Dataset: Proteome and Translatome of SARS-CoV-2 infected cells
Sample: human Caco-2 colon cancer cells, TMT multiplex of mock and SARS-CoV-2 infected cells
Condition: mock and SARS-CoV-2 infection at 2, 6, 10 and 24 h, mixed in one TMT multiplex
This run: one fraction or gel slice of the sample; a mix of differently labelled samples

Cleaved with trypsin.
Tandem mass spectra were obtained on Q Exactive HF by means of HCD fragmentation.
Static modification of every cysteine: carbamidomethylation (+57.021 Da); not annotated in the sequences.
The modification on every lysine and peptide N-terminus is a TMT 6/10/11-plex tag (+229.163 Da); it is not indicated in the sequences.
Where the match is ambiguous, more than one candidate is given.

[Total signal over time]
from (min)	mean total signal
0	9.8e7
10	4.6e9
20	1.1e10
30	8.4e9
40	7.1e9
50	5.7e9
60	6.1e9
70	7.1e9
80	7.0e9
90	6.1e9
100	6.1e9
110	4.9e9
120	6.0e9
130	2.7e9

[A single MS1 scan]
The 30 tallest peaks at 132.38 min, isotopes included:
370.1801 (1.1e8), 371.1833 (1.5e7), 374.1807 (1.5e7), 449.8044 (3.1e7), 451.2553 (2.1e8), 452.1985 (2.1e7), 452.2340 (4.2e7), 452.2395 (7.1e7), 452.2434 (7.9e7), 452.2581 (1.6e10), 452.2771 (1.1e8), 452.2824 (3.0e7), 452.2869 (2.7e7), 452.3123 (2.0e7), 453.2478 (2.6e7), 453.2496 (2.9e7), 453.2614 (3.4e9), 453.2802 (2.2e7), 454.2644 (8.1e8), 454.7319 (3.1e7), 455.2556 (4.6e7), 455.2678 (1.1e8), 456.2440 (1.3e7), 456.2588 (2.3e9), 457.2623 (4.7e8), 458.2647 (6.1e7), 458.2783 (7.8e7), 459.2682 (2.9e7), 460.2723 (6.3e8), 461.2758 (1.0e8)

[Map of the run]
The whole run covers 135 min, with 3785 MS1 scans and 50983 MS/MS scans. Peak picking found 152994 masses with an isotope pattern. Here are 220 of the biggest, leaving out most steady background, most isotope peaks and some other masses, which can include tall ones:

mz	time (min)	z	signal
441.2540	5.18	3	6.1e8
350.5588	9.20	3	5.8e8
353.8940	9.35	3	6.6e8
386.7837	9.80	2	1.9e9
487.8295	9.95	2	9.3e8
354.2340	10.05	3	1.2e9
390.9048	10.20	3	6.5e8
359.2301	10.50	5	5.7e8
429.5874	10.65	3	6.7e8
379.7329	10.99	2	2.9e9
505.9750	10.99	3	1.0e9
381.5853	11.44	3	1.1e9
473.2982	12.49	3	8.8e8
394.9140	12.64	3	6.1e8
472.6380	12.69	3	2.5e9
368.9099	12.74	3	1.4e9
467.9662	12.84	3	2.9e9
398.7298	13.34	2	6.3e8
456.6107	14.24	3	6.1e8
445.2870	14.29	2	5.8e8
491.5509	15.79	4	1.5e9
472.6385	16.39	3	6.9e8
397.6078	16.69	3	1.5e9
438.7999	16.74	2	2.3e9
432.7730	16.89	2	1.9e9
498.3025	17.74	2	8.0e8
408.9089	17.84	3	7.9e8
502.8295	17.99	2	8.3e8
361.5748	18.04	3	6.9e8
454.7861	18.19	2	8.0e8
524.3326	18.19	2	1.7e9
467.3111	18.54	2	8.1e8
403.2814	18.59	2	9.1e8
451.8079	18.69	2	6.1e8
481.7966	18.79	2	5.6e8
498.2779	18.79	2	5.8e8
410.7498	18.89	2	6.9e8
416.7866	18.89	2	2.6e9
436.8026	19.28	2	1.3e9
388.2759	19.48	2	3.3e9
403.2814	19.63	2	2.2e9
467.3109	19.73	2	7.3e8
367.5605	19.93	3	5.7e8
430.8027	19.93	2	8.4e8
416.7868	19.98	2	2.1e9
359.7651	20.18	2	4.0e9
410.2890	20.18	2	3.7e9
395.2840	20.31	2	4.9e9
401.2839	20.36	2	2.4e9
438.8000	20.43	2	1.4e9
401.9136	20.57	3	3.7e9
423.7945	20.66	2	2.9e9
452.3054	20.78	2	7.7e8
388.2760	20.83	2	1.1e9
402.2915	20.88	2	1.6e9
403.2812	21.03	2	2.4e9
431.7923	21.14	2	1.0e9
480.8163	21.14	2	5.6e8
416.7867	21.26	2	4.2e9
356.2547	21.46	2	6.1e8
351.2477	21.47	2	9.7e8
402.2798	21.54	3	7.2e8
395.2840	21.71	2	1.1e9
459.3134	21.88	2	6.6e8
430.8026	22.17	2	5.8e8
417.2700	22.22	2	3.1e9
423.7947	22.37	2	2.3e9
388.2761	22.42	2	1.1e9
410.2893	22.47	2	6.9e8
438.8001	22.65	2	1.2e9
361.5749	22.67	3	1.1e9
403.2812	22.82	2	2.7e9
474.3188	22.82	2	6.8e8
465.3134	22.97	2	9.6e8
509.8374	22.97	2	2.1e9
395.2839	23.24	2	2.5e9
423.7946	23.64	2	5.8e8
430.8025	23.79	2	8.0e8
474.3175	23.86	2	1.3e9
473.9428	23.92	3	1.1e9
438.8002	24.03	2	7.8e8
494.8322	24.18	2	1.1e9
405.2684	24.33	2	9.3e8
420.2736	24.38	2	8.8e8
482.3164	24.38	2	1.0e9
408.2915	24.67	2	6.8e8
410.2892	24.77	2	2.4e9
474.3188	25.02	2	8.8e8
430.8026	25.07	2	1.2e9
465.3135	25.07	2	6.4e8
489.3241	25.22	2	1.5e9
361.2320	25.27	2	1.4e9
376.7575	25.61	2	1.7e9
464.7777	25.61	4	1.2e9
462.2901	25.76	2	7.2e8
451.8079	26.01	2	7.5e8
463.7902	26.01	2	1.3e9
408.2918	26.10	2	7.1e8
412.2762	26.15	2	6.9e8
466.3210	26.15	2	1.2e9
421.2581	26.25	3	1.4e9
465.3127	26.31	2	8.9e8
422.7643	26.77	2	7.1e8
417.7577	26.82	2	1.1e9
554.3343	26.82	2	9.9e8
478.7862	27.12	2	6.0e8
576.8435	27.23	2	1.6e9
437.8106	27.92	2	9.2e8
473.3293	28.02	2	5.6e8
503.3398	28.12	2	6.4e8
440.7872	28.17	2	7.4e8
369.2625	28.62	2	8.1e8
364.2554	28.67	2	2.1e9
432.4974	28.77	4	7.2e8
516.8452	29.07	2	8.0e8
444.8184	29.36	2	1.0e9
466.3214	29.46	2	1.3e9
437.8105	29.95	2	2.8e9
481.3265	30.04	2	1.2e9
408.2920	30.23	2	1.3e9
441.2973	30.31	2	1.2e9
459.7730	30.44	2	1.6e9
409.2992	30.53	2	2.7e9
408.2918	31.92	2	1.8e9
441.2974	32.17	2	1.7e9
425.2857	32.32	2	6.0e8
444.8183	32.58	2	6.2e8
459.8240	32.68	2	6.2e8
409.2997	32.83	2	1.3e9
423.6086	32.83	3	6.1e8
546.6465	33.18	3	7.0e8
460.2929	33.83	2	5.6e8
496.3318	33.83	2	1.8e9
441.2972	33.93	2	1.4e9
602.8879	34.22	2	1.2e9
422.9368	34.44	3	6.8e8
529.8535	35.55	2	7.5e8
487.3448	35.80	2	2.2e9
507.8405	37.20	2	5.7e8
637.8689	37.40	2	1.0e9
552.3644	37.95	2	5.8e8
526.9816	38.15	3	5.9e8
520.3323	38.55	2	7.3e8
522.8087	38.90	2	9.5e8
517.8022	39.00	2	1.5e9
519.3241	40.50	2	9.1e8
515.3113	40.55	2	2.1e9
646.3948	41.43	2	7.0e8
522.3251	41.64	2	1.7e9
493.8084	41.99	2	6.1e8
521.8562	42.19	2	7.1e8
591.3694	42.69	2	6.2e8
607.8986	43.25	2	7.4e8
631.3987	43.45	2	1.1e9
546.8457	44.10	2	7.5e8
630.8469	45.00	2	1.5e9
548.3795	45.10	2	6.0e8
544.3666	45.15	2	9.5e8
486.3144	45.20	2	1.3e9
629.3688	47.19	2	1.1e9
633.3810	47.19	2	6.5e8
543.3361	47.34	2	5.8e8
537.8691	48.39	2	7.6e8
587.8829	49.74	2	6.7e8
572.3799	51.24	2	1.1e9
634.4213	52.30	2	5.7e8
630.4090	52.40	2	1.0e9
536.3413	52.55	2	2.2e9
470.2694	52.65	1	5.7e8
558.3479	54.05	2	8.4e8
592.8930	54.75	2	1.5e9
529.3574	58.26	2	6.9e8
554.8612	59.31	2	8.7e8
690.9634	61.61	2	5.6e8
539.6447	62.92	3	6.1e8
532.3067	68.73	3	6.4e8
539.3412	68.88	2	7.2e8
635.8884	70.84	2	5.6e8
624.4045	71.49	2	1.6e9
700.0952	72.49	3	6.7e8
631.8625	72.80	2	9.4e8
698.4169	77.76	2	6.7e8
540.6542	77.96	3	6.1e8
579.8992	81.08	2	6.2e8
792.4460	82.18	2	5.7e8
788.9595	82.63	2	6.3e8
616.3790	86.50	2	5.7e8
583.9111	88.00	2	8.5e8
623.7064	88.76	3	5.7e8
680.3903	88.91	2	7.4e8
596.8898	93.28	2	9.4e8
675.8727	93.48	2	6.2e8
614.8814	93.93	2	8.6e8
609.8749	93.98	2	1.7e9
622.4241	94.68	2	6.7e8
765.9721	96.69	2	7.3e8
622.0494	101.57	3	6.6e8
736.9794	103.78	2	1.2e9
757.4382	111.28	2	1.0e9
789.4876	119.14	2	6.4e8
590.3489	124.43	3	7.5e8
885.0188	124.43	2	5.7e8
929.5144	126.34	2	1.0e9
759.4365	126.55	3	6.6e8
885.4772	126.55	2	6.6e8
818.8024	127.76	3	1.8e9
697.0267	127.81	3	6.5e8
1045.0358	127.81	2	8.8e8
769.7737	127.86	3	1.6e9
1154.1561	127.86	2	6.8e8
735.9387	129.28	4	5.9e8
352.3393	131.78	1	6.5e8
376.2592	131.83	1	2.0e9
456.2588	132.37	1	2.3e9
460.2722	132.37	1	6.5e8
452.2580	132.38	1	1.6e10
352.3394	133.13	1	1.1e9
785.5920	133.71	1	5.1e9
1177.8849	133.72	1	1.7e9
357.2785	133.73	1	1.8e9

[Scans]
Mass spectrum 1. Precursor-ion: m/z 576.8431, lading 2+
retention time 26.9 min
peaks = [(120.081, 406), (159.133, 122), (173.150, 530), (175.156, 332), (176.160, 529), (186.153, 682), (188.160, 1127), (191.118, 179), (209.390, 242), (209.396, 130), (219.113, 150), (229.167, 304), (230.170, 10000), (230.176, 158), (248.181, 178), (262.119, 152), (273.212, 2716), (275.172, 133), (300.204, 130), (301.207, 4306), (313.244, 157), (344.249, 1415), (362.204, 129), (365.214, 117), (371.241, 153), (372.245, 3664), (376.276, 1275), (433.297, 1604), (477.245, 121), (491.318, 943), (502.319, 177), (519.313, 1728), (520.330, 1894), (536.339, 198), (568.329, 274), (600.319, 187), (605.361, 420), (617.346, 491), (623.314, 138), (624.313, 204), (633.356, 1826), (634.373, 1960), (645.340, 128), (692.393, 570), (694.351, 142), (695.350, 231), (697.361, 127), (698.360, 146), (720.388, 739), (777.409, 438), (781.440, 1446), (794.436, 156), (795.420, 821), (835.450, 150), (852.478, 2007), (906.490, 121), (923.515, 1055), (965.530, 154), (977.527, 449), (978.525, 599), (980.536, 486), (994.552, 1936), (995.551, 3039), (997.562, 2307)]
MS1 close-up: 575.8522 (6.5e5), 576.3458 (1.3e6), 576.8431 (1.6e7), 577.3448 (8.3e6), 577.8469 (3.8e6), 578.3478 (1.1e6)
Identified fragments: y1 +K at 376.276 | y2 +G at 433.297 | y3 +S at 520.330 | y4 +N at 634.373 | y5 +F at 781.440 | y6 +A at 852.478 | b1 +A at 301.207 | b2 +A at 372.245 | b3 +F at 519.313 | b4 +N at 633.356 | b5 +S at 720.388 | b6 +G at 777.409 | y3-H2O at 502.319 | y4-NH3 at 617.346 | y6-NH3 at 835.450 | a1 at 273.212 | a2 at 344.249 | a3 at 491.318 | a4 at 605.361 | a5 at 692.393 | precursor-NH3^2 at 568.329 | int AF-CO at 191.118 | int AF at 219.113 | int FN at 262.119 | immonium F at 120.081 | whole tag at 230.170
Proposed peptide: AAFNSGK (confidence 99%)
Source protein: Glyceraldehyde-3-phosphate dehydrogenase (GAPDH, P04406)

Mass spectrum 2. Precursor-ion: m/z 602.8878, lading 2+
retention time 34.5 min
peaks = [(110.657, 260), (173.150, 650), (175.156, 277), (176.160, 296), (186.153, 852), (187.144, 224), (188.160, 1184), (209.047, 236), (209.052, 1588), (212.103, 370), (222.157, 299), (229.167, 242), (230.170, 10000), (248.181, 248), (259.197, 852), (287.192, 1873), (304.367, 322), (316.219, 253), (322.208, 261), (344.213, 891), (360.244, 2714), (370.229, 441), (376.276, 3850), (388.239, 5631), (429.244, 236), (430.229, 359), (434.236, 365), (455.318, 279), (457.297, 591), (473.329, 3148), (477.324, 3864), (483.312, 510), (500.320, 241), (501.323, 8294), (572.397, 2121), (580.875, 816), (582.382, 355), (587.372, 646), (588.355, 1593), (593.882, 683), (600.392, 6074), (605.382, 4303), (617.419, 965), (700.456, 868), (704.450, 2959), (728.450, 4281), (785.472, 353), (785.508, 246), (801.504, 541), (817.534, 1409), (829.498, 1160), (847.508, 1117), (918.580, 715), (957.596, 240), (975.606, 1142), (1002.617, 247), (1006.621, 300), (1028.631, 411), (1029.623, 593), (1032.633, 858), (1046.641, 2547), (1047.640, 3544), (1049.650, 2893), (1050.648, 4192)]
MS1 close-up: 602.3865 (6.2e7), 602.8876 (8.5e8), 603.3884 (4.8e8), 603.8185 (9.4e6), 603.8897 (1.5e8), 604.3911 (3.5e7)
Identified fragments: y1 +K at 376.276 | y2 +T at 477.324 | y3 +Q at 605.382 | y4 +V at 704.450 | y5 +L at 817.534 | y6 +T at 918.580 | b1 +G at 287.192 | b2 +T at 388.239 | b3 +L at 501.323 | b4 +V at 600.392 | b5 +Q at 728.450 | b6 +T at 829.498 | y3-H2O at 587.372 | y3-NH3 at 588.355 | y4-NH3^2 at 344.213 | b2-H2O at 370.229 | b3-H2O at 483.312 | b4-H2O at 582.382 | a1 at 259.197 | a2 at 360.244 | a3 at 473.329 | a4 at 572.397 | a5 at 700.456 | a6 at 801.504 | precursor-H2O^2 at 593.882 | whole tag at 230.170
Proposed peptide: GTLVQTK (confidence 99%)
Source protein: Histone H1.3 (H1-3, P16402) (or a close relative)

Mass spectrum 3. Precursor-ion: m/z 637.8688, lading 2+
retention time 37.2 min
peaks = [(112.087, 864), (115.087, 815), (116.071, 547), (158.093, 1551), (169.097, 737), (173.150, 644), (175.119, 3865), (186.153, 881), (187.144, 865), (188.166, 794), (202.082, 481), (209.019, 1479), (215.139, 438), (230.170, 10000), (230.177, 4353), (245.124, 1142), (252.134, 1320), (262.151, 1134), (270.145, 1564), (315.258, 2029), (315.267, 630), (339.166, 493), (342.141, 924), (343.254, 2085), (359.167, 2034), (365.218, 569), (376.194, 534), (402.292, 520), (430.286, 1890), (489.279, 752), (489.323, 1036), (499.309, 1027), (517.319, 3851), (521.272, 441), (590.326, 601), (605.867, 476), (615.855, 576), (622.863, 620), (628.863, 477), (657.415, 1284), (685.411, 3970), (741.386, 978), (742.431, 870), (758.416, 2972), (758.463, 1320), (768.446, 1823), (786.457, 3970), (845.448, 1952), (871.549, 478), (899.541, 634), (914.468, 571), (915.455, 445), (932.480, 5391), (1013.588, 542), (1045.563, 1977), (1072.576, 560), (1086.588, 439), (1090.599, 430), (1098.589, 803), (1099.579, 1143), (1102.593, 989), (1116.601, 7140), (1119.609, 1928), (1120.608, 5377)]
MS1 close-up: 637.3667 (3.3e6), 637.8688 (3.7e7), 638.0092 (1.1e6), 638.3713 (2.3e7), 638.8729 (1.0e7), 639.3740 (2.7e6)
Identified fragments: y1 +R at 175.119 | y2 +S at 262.151 | y3 +N at 376.194 | y4 +L at 489.279 | y5 +T at 590.326 | y7 +PA at 758.416 | y8 +S at 845.448 | y9 +S at 932.480 | b1 +L at 343.254 | b2 +S at 430.286 | b3 +S at 517.319 | b5 +PA at 685.411 | b6 +T at 786.457 | b7 +L at 899.541 | b8 +N at 1013.588 | y1-NH3 at 158.093 | y2-NH3 at 245.124 | y3-NH3 at 359.167 | y7-NH3 at 741.386 | y9-H2O at 914.468 | y9-NH3 at 915.455 | b3-H2O at 499.309 | b6-H2O at 768.446 | a1 at 315.258 | a2 at 402.292 | a3 at 489.323 | a5 at 657.415 | a6 at 758.463 | a7 at 871.549 | precursor-H2O^2 at 628.863 | int PA at 169.097 | int TL-CO at 187.144 | int NS at 202.082 | int TL at 215.139 | int PAT-H2O at 252.134 | int PAT at 270.145 | immonium R-NH3 at 112.087 | whole tag at 230.170
Proposed peptide: LSSPATLNSR (confidence 99%)
Source protein: Trypsin (P00761, Sus scrofa), a common contaminant

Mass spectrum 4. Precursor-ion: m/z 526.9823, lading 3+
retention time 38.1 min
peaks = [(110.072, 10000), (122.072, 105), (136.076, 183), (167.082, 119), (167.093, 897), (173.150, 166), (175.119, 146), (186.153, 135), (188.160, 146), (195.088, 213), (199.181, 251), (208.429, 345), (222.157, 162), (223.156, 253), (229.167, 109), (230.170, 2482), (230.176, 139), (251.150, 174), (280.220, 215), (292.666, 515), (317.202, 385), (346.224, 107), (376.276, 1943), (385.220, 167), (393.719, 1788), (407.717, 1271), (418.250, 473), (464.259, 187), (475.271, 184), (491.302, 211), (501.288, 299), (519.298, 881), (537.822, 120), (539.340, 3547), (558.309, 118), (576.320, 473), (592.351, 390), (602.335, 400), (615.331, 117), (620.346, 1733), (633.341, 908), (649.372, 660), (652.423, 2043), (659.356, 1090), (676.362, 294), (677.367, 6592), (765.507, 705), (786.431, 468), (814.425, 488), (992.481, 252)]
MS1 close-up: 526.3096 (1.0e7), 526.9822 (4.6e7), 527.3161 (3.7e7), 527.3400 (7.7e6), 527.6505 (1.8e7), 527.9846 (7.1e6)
Identified fragments: y1 +K at 376.276 | y2 +Y at 539.340 | y3 +I at 652.423 | y4 +L at 765.507 | b1 +S at 317.202 | b2 +T at 418.250 | b3 +T at 519.298 | b4 +T at 620.346 | b5 +G at 677.367 | b6 +H at 814.425 | b6^2 at 407.717 | b7^2 +L at 464.259 | b9^2 +IY at 602.335 | b3-H2O at 501.288 | b5-H2O at 659.356 | a3 at 491.302 | a4 at 592.351 | a5 at 649.372 | a6 at 786.431 | int GH-CO at 167.093 | int GH at 195.088 | int HL-CO at 223.156 | int HL at 251.150 | immonium H at 110.072 | immonium Y at 136.076 | whole tag at 230.170
Proposed peptide: STTTGHLIYK (confidence 99%)
Source protein: Elongation factor 1-alpha 1 (EEF1A1, P68104) (or a close relative)

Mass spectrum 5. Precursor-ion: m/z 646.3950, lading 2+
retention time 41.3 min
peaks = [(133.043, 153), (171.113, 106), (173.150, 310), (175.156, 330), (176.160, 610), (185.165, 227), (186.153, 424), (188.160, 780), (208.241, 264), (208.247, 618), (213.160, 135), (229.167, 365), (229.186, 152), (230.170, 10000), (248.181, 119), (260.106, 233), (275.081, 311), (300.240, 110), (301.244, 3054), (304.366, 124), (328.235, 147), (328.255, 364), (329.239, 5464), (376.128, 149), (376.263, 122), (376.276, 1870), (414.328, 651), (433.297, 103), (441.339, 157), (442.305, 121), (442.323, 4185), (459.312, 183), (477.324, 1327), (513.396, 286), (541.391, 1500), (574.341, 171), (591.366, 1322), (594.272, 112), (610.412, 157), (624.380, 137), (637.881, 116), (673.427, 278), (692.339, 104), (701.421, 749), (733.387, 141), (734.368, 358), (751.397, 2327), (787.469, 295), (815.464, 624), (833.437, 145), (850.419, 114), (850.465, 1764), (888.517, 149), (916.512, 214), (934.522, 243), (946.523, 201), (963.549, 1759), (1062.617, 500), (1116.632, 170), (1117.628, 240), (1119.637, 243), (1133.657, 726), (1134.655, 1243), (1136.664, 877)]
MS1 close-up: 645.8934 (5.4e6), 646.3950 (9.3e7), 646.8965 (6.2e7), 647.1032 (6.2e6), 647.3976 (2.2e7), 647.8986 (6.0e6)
Identified fragments: y1 +K at 376.276 | y2 +T at 477.324 | y3 +N at 591.366 | y4 +C at 751.397 | y5 +V at 850.465 | y6 +I at 963.549 | b1 +V at 329.239 | b2 +I at 442.323 | b3 +V at 541.391 | b4 +C at 701.421 | b5 +N at 815.464 | b6 +T at 916.512 | y2-H2O at 459.312 | y3-NH3 at 574.341 | y4-H2O at 733.387 | y4-NH3 at 734.368 | y5-NH3 at 833.437 | y6-NH3 at 946.523 | a1 at 301.244 | a2 at 414.328 | a3 at 513.396 | a4 at 673.427 | a5 at 787.469 | a6 at 888.517 | precursor-NH3^2 at 637.881 | int IV-CO at 185.165 | int IV at 213.160 | int VC at 260.106 | int CN at 275.081 | int CNT at 376.128 | immonium C(cam) at 133.043 | whole tag at 230.170
Proposed peptide: VIVCNTK (confidence 99%)
Source protein: Galectin-3 (LGALS3, P17931)

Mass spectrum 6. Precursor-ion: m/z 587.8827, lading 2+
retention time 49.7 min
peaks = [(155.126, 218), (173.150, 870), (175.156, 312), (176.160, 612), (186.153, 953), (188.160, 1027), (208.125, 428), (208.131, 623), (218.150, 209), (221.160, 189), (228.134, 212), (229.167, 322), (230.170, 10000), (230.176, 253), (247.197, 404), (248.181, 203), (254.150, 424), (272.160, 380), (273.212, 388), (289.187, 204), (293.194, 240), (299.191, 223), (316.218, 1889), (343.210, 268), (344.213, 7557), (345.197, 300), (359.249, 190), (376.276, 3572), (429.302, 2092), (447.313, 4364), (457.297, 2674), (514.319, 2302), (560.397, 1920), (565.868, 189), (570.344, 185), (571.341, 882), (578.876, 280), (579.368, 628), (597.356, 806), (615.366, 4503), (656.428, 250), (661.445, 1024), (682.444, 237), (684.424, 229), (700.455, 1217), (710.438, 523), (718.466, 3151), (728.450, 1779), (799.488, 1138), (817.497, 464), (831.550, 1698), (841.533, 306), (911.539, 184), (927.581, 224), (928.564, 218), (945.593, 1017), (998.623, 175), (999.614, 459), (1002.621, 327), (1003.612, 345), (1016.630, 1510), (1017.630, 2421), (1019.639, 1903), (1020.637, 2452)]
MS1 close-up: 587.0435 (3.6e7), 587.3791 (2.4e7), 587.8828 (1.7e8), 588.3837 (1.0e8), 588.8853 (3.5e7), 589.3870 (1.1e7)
Identified fragments: y1 +K at 376.276 | y2 +A at 447.313 | y3 +I at 560.397 | y4 +T at 661.445 | y5 +G at 718.466 | y6 +L at 831.550 | b1 +N at 344.213 | b2 +L at 457.297 | b3 +G at 514.319 | b4 +T at 615.366 | b5 +I at 728.450 | b6 +A at 799.488 | y1-NH3 at 359.249 | y5-H2O at 700.455 | b4-H2O at 597.356 | b5-H2O at 710.438 | a1 at 316.218 | a2 at 429.302 | precursor-H2O^2 at 578.876 | precursor-NH3^2 at 579.368 | int LGT-H2O at 254.150 | int LGT at 272.160 | whole tag at 230.170
Proposed peptide: NLGTIAK (confidence 99%)
Source protein: Heat shock protein HSP 90-beta (HSP90AB1, P08238) (or a close relative)

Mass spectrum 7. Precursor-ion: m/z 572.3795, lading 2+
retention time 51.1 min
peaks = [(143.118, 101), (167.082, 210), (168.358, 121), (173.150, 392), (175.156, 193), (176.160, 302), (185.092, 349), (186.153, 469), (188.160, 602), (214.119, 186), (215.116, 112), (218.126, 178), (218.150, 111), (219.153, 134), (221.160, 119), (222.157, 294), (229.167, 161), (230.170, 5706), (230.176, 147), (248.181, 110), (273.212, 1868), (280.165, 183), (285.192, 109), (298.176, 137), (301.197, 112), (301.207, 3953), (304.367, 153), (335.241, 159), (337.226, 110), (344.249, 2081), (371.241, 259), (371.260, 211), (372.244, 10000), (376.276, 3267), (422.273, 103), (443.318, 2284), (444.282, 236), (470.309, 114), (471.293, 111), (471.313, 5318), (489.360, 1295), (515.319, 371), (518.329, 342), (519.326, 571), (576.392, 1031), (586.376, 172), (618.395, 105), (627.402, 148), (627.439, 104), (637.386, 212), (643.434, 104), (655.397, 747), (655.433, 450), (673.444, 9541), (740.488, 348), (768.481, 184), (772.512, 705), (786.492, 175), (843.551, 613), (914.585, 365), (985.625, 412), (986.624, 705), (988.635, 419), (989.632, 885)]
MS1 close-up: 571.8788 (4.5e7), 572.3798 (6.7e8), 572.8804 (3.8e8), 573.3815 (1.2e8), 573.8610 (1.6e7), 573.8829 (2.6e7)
Identified fragments: y1 +K at 376.276 | y2 +I at 489.360 | y3 +S at 576.392 | y4 +P at 673.444 | y4^2 at 337.226 | y5 +V at 772.512 | y6 +A at 843.551 | b1 +A at 301.207 | b2 +A at 372.244 | b3 +V at 471.313 | b5 +PS at 655.397 | b6 +I at 768.481 | y4-H2O at 655.433 | b5-H2O at 637.386 | a1 at 273.212 | a2 at 344.249 | a3 at 443.318 | a5 at 627.402 | a6 at 740.488 | int PS-H2O at 167.082 | int PS at 185.092 | int PSI-H2O at 280.165 | int PSI at 298.176 | whole tag at 230.170
Proposed peptide: AAVPSIK (confidence 99%)
Source protein: Phosphoglycerate kinase 1 (PGK1, P00558)

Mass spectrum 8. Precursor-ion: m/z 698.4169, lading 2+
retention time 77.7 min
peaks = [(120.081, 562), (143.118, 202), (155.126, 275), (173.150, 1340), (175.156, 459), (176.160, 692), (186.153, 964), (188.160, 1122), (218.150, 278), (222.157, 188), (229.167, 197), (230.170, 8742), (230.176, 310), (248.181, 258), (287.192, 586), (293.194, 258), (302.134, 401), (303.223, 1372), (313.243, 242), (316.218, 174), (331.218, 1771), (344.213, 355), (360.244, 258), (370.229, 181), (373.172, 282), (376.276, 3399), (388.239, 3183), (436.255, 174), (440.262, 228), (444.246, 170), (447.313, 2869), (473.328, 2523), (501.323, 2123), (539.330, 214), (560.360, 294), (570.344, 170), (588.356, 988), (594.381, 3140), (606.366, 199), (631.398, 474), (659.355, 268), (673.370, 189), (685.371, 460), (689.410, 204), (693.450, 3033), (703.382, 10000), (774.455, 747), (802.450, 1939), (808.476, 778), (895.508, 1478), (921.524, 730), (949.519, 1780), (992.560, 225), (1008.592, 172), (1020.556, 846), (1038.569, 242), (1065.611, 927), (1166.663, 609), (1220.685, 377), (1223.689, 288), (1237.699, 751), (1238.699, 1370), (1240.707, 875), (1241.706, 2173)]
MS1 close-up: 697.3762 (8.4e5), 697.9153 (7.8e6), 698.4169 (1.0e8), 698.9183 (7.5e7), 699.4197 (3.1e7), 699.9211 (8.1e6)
Identified fragments: y1 +K at 376.276 | y2 +A at 447.313 | y3 +F at 594.381 | y4 +V at 693.450 | y5 +D at 808.476 | y6 +S at 895.508 | y7 +I at 1008.592 | y8 +G at 1065.611 | b1 +T at 331.218 | b2 +G at 388.239 | b3 +I at 501.323 | b4 +S at 588.356 | b5 +D at 703.382 | b6 +V at 802.450 | b7 +F at 949.519 | b8 +A at 1020.556 | b2-H2O at 370.229 | b4-H2O at 570.344 | b5-H2O at 685.371 | a1 at 303.223 | a2 at 360.244 | a3 at 473.328 | a4 at 560.360 | a6 at 774.455 | a7 at 921.524 | a8 at 992.560 | precursor-H2O^2 at 689.410 | int SDV at 302.134 | int GISD at 373.172 | immonium F at 120.081 | whole tag at 230.170
Proposed peptide: TGISDVFAK (confidence 99%)
Source protein: Nucleolin (NCL, P19338)

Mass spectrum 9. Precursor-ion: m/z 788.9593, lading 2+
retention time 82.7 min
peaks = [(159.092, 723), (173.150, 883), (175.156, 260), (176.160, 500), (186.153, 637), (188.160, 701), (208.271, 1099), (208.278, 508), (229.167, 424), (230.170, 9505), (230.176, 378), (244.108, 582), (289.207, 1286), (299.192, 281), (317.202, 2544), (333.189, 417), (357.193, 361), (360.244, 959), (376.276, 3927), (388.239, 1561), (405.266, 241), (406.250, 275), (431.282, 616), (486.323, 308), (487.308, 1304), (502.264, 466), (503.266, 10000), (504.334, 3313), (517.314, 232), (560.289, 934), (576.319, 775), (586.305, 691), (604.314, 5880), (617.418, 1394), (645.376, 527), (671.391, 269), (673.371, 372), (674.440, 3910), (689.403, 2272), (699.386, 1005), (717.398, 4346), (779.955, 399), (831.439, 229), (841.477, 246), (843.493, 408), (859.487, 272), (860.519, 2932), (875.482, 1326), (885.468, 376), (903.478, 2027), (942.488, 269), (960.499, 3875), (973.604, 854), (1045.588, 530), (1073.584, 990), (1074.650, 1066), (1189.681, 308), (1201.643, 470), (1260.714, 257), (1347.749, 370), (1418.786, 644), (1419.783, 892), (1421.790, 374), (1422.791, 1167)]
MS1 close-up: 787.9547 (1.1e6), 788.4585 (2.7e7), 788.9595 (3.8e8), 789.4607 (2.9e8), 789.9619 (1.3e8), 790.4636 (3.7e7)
Identified fragments: y1 +K at 376.276 | y2 +Q at 504.334 | y3 +I at 617.418 | y4 +G at 674.440 | y5 +W at 860.519 | y6 +L at 973.604 | y6^2 at 487.308 | y7 +T at 1074.650 | y8 +D at 1189.681 | y9 +A at 1260.714 | b1 +S at 317.202 | b2 +A at 388.239 | b3 +D at 503.266 | b4 +T at 604.314 | b5 +L at 717.398 | b6 +W at 903.478 | b7 +G at 960.499 | b8 +I at 1073.584 | b9 +Q at 1201.643 | y2-H2O at 486.323 | y5-NH3 at 843.493 | b4-H2O at 586.305 | b5-H2O at 699.386 | b6-H2O at 885.468 | b7-H2O at 942.488 | a1 at 289.207 | a2 at 360.244 | a4 at 576.319 | a5 at 689.403 | a6 at 875.482 | a8 at 1045.588 | precursor-H2O^2 at 779.955 | int WG at 244.108 | int LWG at 357.193 | immonium W at 159.092 | whole tag at 230.170
Proposed peptide: SADTLWGIQK (confidence 99%)
Source protein: L-lactate dehydrogenase A chain (LDHA, P00338)

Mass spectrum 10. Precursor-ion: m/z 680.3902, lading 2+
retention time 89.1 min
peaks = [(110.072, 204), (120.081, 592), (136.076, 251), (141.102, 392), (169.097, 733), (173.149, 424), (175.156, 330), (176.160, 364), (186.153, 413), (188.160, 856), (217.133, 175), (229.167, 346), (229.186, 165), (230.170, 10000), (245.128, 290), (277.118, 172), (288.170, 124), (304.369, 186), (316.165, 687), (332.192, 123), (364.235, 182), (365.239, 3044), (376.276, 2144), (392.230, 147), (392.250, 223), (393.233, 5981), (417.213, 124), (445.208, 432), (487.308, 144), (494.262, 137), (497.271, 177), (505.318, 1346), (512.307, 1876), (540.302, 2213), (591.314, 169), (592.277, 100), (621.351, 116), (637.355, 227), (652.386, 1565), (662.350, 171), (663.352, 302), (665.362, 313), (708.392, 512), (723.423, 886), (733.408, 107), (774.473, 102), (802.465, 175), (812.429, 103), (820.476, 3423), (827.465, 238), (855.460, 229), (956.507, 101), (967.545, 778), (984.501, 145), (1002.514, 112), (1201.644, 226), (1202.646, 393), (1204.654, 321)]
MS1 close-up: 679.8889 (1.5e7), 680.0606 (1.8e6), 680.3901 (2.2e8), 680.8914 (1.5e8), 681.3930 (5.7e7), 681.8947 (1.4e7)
Identified fragments: y1 +K at 376.276 | y2 +E at 505.318 | y3 +F at 652.386 | y4 +A at 723.423 | y5 +P at 820.476 | y6 +F at 967.545 | b1 +Y at 393.233 | b2 +F at 540.302 | b3 +P at 637.355 | b4 +A at 708.392 | b5 +F at 855.460 | b6 +E at 984.501 | y2-H2O at 487.308 | y5-H2O at 802.465 | a1 at 365.239 | a2 at 512.307 | a5 at 827.465 | a6 at 956.507 | int PA-CO at 141.102 | int PA at 169.097 | int FP-CO at 217.133 | int FP at 245.128 | int FE at 277.118 | int FPA at 316.165 | int PAFE at 445.208 | immonium F at 120.081 | immonium Y at 136.076 | whole tag at 230.170
Proposed peptide: YFPAFEK (confidence 99%)
Source protein: Glutathione S-transferase A1 (GSTA1, P08263) (or a close relative)

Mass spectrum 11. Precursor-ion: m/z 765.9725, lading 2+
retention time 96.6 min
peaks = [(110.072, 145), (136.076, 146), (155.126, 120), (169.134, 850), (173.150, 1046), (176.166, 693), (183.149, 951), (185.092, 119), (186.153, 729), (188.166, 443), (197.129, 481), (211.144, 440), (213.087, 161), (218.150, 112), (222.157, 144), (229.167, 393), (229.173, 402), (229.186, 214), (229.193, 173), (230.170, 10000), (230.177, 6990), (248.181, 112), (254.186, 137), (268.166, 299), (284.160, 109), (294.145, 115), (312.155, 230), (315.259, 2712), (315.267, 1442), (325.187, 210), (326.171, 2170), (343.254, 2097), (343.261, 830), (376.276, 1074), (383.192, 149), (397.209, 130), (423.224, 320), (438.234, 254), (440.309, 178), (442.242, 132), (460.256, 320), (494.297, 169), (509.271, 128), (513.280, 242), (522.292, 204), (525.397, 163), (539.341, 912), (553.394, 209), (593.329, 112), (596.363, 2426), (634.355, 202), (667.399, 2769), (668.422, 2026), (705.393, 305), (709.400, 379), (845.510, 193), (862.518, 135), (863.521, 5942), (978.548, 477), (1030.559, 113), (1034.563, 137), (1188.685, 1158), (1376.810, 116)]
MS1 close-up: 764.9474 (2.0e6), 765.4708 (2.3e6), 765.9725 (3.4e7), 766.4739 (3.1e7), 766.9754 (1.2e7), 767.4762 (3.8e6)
Identified fragments: y1 +K at 376.276 | y2 +Y at 539.341 | y3 +G at 596.363 | y4 +A at 667.399 | y6 +PV at 863.521 | y7 +D at 978.548 | y9 +PL at 1188.685 | b1 +I at 343.254 | b2 +P at 440.309 | b3 +L at 553.394 | b4 +D at 668.422 | a1 at 315.259 | a3 at 525.397 | int PVA at 268.166 | int DPV at 312.155 | int PVAG at 325.187 | int PLD at 326.171 | int DPVA at 383.192 | int PLDP at 423.224 | int PLDPV at 522.292 | int PLDPVA at 593.329 | immonium Y at 136.076 | whole tag at 230.170
Proposed peptide: IPLDPVAGYK (confidence 99%)
Source protein: Alpha-2-HS-glycoprotein (AHSG, P12763, Bos taurus), a common contaminant

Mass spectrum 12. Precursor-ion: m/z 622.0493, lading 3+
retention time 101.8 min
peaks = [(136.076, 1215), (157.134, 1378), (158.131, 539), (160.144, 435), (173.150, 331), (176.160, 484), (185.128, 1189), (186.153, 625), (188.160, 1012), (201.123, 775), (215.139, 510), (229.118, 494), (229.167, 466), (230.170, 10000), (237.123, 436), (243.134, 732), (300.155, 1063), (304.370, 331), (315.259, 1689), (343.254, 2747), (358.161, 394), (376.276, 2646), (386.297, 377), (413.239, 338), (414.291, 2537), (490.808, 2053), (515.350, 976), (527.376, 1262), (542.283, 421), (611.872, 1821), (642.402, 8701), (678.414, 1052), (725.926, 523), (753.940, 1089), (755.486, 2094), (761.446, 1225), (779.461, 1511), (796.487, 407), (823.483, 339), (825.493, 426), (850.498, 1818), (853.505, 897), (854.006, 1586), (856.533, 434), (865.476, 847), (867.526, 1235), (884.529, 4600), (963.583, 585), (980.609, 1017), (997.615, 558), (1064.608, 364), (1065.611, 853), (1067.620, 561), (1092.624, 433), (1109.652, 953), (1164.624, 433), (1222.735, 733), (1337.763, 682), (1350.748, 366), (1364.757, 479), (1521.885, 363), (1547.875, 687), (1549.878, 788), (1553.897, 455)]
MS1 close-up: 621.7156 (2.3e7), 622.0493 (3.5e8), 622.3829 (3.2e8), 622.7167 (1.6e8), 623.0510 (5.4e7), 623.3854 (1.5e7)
Identified fragments: y1 +K at 376.276 | y4 +TYR at 796.487 | y5 +A at 867.526 | y6 +I at 980.609 | y6^2 at 490.808 | y7 +E at 1109.652 | y8 +I at 1222.735 | y8^2 at 611.872 | y9 +D at 1337.763 | y10^2 +L at 725.926 | y11 +A at 1521.885 | y11^2 at 761.446 | b1 +L at 343.254 | b2 +A at 414.291 | b3 +L at 527.376 | b4 +D at 642.402 | b5 +I at 755.486 | b6 +E at 884.529 | b7 +I at 997.615 | y2-NH3 at 515.350 | y3-NH3 at 678.414 | y4-NH3 at 779.461 | y5-NH3 at 850.498 | y6-NH3 at 963.583 | y7-NH3 at 1092.624 | a1 at 315.259 | a2 at 386.297 | a6 at 856.533 | int AL-CO at 157.134 | int AL at 185.128 | int LD-CO at 201.123 | int IE-CO at 215.139 | int LD at 229.118 | int IE at 243.134 | int ALD at 300.155 | int DIE at 358.161 | int ALDI at 413.239 | immonium Y at 136.076 | whole tag at 230.170
Proposed peptide: LALDIEIATYRK (confidence 99%)
Source protein: Keratin, type II cytoskeletal 8 (KRT8, P05787) (or a close relative)

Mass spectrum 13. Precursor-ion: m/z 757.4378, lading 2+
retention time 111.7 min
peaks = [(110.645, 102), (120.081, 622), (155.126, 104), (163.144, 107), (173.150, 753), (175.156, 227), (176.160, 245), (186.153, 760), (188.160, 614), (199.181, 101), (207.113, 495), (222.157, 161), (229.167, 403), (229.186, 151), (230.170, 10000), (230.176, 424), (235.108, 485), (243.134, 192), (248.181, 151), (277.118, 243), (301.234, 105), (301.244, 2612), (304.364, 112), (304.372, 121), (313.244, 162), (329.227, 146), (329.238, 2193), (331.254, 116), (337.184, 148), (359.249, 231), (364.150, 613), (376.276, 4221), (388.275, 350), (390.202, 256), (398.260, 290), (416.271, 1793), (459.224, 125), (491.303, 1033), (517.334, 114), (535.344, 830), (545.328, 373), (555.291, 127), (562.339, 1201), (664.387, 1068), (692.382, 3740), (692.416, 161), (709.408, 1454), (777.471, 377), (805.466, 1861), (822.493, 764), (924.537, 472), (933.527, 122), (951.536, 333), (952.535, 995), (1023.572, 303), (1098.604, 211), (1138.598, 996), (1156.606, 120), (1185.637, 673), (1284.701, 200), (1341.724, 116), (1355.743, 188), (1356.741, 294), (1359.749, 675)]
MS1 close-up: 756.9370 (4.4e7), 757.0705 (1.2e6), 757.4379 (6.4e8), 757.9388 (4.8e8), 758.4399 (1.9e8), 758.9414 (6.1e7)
Identified fragments: y1 +K at 376.276 | y2 +D at 491.303 | y3 +A at 562.339 | y4 +F at 709.408 | y5 +L at 822.493 | y6 +E at 951.536 | y7 +F at 1098.604 | y8 +S at 1185.637 | b1 +V at 329.238 | b2 +S at 416.271 | b4 +FE at 692.382 | b5 +L at 805.466 | b6 +F at 952.535 | b7 +A at 1023.572 | b8 +D at 1138.598 | y1-NH3 at 359.249 | y6-H2O at 933.527 | b2-H2O at 398.260 | b3-H2O at 545.328 | a1 at 301.244 | a2 at 388.275 | a3 at 535.344 | a4 at 664.387 | a5 at 777.471 | a6 at 924.537 | int SF-CO at 207.113 | int SF at 235.108 | int EL at 243.134 | int FE at 277.118 | int SFE at 364.150 | int FEL at 390.202 | immonium F at 120.081 | whole tag at 230.170
Proposed peptide: VSFELFADK (confidence 99%)
Source protein: Peptidyl-prolyl cis-trans isomerase A (PPIA, P62937)

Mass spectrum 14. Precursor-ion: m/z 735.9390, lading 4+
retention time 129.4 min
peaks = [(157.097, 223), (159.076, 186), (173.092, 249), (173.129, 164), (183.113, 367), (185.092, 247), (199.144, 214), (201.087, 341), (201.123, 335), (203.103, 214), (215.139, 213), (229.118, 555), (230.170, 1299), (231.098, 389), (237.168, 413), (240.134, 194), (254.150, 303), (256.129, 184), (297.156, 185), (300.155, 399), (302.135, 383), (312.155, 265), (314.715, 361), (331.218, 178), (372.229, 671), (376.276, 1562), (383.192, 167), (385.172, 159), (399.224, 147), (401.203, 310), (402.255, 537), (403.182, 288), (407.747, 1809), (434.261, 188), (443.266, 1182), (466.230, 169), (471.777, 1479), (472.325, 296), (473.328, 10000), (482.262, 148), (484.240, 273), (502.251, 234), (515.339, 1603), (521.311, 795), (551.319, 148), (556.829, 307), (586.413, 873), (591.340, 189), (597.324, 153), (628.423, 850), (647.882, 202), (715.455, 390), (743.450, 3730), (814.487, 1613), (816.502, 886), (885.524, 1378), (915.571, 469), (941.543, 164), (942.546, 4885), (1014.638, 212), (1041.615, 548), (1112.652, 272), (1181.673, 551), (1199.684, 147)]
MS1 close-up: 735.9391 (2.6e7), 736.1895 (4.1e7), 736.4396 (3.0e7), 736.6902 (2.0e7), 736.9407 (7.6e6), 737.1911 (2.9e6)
Identified fragments: y1 +K at 376.276 | y2 +P at 473.328 | y2^2 at 237.168 | y3 +I at 586.413 | y4 +E at 715.455 | y5 +T at 816.502 | y6 +V at 915.571 | y7 +V at 1014.638 | b1 +T at 331.218 | b2 +A at 402.255 | b3 +L at 515.339 | b4 +L at 628.423 | b5 +D at 743.450 | b6 +A at 814.487 | b7 +A at 885.524 | b8 +G at 942.546 | b9 +V at 1041.615 | b10 +A at 1112.652 | b11 +S at 1199.684 | b11-H2O at 1181.673 | int GV at 157.097 | int AS at 159.076 | int TA at 173.092 | int SL-CO at 173.129 | int SL-H2O at 183.113 | int TT-H2O at 185.092 | int VV at 199.144 | int AE at 201.087 | int SL at 201.123 | int TT at 203.103 | int LT at 215.139 | int LD at 229.118 | int TE at 231.098 | int LDA at 300.155 | int TAE at 302.135 | int AEVV at 399.224 | int TAEV at 401.203 | int TTAE at 403.182 | whole tag at 230.170
Proposed peptide: TALLDAAGVASLLTTAEVVVTEIPK (confidence 99%)
Source protein: 60 kDa heat shock protein, mitochondrial (HSPD1, P10809)

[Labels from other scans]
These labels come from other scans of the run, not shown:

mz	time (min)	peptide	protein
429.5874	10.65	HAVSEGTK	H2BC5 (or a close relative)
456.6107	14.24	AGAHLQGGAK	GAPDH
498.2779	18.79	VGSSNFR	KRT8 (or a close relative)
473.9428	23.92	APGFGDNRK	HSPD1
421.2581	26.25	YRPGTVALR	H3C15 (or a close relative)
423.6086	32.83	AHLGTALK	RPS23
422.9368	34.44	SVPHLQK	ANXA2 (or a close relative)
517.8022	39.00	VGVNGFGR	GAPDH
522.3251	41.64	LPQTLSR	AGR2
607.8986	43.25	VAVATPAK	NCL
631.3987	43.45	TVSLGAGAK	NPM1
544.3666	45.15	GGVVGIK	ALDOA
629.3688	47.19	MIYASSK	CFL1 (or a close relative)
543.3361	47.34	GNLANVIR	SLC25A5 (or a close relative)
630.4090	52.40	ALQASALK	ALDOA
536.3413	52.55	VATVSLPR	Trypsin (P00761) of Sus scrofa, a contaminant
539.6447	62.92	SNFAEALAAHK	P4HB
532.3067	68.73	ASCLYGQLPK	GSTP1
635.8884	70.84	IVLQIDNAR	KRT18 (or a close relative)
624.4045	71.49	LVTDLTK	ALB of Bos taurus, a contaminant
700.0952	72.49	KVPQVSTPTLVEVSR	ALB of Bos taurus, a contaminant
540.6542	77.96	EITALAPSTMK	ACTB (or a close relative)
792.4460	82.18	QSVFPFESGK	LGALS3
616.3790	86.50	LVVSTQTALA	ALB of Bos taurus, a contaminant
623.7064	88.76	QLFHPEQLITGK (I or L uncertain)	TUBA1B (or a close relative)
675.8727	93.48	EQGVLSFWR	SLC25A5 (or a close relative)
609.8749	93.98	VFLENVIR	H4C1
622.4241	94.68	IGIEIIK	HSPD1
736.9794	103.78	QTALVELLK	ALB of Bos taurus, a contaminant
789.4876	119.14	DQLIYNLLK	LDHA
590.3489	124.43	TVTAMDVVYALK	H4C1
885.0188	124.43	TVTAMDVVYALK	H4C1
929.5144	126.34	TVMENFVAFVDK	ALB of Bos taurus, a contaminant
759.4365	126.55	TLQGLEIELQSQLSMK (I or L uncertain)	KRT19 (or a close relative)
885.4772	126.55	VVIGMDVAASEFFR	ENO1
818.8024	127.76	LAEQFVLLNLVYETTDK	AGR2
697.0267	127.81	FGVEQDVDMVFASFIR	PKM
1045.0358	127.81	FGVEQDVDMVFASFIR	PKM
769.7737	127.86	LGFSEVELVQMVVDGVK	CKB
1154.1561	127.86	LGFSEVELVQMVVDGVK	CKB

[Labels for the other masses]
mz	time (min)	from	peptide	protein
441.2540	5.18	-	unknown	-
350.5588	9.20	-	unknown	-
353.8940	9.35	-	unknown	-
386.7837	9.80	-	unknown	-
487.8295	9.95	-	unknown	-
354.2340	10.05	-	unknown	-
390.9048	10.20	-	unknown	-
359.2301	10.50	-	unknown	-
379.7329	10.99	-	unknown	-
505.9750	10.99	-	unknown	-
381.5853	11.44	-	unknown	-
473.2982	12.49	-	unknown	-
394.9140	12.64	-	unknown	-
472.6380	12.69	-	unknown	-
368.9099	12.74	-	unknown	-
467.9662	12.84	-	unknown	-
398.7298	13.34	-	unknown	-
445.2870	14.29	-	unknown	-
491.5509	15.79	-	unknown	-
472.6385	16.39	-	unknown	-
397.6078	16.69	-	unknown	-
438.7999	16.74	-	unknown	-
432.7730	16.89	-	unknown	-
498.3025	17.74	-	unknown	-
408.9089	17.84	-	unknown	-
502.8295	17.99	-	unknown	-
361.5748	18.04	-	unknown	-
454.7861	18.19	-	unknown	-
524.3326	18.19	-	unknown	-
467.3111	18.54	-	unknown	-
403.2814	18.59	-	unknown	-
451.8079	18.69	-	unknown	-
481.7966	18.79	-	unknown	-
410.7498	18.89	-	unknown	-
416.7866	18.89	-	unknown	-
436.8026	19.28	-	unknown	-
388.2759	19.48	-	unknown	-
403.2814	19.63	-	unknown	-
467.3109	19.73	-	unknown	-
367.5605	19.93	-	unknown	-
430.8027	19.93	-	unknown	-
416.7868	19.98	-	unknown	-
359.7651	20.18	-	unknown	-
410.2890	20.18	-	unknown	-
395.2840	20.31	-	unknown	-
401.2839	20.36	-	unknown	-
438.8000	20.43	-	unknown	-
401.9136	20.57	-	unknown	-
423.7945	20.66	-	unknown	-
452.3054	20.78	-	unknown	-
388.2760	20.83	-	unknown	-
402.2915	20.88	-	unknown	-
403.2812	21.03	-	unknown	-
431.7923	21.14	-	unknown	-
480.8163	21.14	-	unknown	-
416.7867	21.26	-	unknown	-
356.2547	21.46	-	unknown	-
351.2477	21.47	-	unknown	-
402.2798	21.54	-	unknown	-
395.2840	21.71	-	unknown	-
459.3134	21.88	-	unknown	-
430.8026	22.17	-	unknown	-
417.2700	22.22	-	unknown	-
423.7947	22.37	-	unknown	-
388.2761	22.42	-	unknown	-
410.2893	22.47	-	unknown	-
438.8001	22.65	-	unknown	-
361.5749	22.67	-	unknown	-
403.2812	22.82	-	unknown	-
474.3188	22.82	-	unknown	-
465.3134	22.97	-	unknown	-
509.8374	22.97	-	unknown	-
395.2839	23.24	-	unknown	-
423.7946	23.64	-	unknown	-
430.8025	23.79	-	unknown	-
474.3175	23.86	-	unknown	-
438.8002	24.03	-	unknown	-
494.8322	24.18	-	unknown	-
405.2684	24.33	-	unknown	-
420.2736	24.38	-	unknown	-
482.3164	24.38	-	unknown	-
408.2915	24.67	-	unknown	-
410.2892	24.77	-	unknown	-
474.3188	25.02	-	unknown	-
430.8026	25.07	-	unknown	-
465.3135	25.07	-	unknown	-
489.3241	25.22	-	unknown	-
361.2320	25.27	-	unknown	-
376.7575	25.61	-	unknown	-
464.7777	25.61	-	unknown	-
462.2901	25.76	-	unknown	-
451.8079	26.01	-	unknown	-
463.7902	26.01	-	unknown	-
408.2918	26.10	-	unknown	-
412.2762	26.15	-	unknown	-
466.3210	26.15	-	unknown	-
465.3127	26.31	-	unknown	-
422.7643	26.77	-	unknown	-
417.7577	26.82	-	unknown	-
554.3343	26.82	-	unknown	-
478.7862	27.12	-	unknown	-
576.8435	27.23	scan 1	AAFNSGK	GAPDH
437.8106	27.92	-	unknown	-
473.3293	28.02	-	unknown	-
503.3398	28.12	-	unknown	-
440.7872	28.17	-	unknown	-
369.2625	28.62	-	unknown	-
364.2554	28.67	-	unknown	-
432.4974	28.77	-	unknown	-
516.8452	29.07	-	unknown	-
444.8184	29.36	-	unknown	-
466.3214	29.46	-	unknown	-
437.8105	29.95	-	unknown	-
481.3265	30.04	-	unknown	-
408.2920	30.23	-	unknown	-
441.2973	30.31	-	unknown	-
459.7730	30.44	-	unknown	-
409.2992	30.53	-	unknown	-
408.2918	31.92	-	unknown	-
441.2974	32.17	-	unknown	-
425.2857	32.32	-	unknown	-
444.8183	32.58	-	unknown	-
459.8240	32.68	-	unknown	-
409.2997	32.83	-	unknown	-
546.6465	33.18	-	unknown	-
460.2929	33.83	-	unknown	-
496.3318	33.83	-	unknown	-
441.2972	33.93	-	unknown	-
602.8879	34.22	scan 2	GTLVQTK	H1-3 (or a close relative)
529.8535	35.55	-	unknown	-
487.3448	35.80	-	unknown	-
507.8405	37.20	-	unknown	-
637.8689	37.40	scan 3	LSSPATLNSR	Trypsin (P00761) of Sus scrofa, a contaminant
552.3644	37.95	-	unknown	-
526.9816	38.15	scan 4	STTTGHLIYK	EEF1A1 (or a close relative)
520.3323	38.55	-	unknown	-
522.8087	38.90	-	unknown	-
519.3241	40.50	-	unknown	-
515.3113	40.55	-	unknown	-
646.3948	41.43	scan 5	VIVCNTK	LGALS3
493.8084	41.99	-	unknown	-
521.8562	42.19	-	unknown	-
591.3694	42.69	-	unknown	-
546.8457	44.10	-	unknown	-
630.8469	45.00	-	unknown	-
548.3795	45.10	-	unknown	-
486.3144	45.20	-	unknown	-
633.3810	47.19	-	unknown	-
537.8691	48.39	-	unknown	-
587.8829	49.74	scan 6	NLGTIAK	HSP90AB1 (or a close relative)
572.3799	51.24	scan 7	AAVPSIK	PGK1
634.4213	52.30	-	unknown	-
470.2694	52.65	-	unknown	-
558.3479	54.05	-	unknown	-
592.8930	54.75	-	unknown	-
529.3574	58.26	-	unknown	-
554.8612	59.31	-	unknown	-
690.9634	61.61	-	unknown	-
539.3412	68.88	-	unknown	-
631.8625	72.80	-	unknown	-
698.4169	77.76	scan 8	TGISDVFAK	NCL
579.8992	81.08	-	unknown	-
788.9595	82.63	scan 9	SADTLWGIQK	LDHA
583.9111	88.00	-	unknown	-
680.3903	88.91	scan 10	YFPAFEK	GSTA1 (or a close relative)
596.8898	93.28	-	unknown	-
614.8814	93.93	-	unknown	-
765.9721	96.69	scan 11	IPLDPVAGYK	AHSG of Bos taurus, a contaminant
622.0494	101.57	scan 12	LALDIEIATYRK	KRT8 (or a close relative)
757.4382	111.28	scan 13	VSFELFADK	PPIA
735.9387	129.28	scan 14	TALLDAAGVASLLTTAEVVVTEIPK	HSPD1
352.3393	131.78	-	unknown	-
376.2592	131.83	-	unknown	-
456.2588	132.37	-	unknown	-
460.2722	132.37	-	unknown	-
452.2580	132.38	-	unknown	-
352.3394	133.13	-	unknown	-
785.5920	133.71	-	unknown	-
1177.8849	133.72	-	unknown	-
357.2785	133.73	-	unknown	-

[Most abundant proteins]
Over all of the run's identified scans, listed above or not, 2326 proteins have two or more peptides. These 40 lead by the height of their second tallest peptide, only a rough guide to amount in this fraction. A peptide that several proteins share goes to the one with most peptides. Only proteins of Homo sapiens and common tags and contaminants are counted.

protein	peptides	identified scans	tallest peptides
Anterior gradient protein 2 homolog (AGR2, O95994)	8	33	1.8e9 1.7e9 4.8e8
Glyceraldehyde-3-phosphate dehydrogenase (GAPDH, P04406)	24	121	1.6e9 1.5e9 6.1e8
Actin, cytoplasmic 1 (ACTB, P60709) (or a close relative)	23	177	1.7e9 1.3e9 6.1e8
Albumin (ALB, P02769, Bos taurus), a common contaminant	26	90	1.6e9 1.2e9 1.0e9
Trypsin (P00761, Sus scrofa), a common contaminant	6	36	2.2e9 1.0e9 3.0e8
Fructose-bisphosphate aldolase A (ALDOA, P04075)	17	59	1.0e9 9.5e8 3.7e8
Histone H1.3 (H1-3, P16402)	8	23	1.2e9 7.8e8 1.5e8
Histone H4 (H4C1, P62805)	14	67	1.7e9 7.5e8 1.5e8
Elongation factor 1-alpha 1 (EEF1A1, P68104) (or a close relative)	23	61	1.2e9 7.3e8 5.9e8
Keratin, type II cytoskeletal 8 (KRT8, P05787)	33	93	2.1e9 7.1e8 6.6e8
60 kDa heat shock protein, mitochondrial (HSPD1, P10809)	25	79	1.1e9 6.7e8 5.9e8
Nucleolin (NCL, P19338)	18	39	7.4e8 6.7e8 4.4e8
Histone H2B type 1-D (H2BC5, P58876) (or a close relative)	9	33	1.1e9 6.7e8 4.8e8
L-lactate dehydrogenase A chain (LDHA, P00338)	7	21	6.4e8 6.3e8 1.3e8
ADP/ATP translocase 2 (SLC25A5, P05141)	12	52	6.2e8 5.8e8 4.4e8
Tubulin alpha-1B chain (TUBA1B, P68363) (or a close relative)	17	53	6.5e8 5.7e8 5.5e8
Galectin-3 (LGALS3, P17931)	9	26	7.0e8 5.7e8 4.9e8
Keratin, type I cytoskeletal 18 (KRT18, P05783)	32	81	7.5e8 5.6e8 5.5e8
Heat shock protein HSP 90-beta (HSP90AB1, P08238)	26	73	6.7e8 5.5e8 4.3e8
Protein disulfide-isomerase (P4HB, P07237)	13	32	6.1e8 5.4e8 3.7e8
Pyruvate kinase PKM (PKM, P14618)	24	49	8.8e8 5.3e8 2.5e8
Histone H2A type 1-C (H2AC6, Q93077) (or a close relative)	10	20	9.4e8 5.2e8 5.4e7
ATP synthase F(1) complex subunit alpha, mitochondrial (ATP5F1A, P25705)	9	19	5.4e8 5.2e8 1.9e8
Glutathione S-transferase P (GSTP1, P09211)	14	72	6.4e8 5.1e8 4.8e8
Keratin, type I cytoskeletal 19 (KRT19, P08727)	19	32	6.6e8 4.9e8 3.4e8
Glutathione S-transferase A1 (GSTA1, P08263)	8	24	7.4e8 4.9e8 1.9e8
Alpha-2-HS-glycoprotein (AHSG, P12763, Bos taurus), a common contaminant	6	22	7.3e8 4.9e8 2.3e8
Phosphoglycerate kinase 1 (PGK1, P00558)	16	52	1.1e9 4.8e8 2.3e8
Cofilin-1 (CFL1, P23528)	8	42	1.1e9 4.7e8 3.7e8
10 kDa heat shock protein, mitochondrial (HSPE1, P61604)	10	28	5.2e8 4.7e8 4.2e7
Small ribosomal subunit protein uS12 (RPS23, P62266)	4	10	6.1e8 4.2e8 7.0e7
Alpha-enolase (ENO1, P06733)	15	49	6.6e8 3.9e8 3.4e8
Small ribosomal subunit protein eS1 (RPS3A, P61247)	9	18	4.9e8 3.9e8 3.4e8
Tubulin beta-4B chain (TUBB4B, P68371)	13	47	5.4e8 3.8e8 3.6e8
Myosin-9 (MYH9, P35579)	27	56	5.0e8 3.7e8 2.9e8
Heterogeneous nuclear ribonucleoprotein K (HNRNPK, P61978)	7	26	4.0e8 3.7e8 1.1e8
Large ribosomal subunit protein uL3 (RPL3, P39023)	8	20	3.8e8 3.7e8 1.1e8
Alpha-actinin-4 (ACTN4, O43707)	22	47	4.6e8 3.6e8 3.3e8
Profilin-1 (PFN1, P07737)	6	23	3.8e8 3.4e8 3.2e8
Endoplasmic reticulum chaperone BiP (HSPA5, P11021)	15	54	3.8e8 3.3e8 1.7e8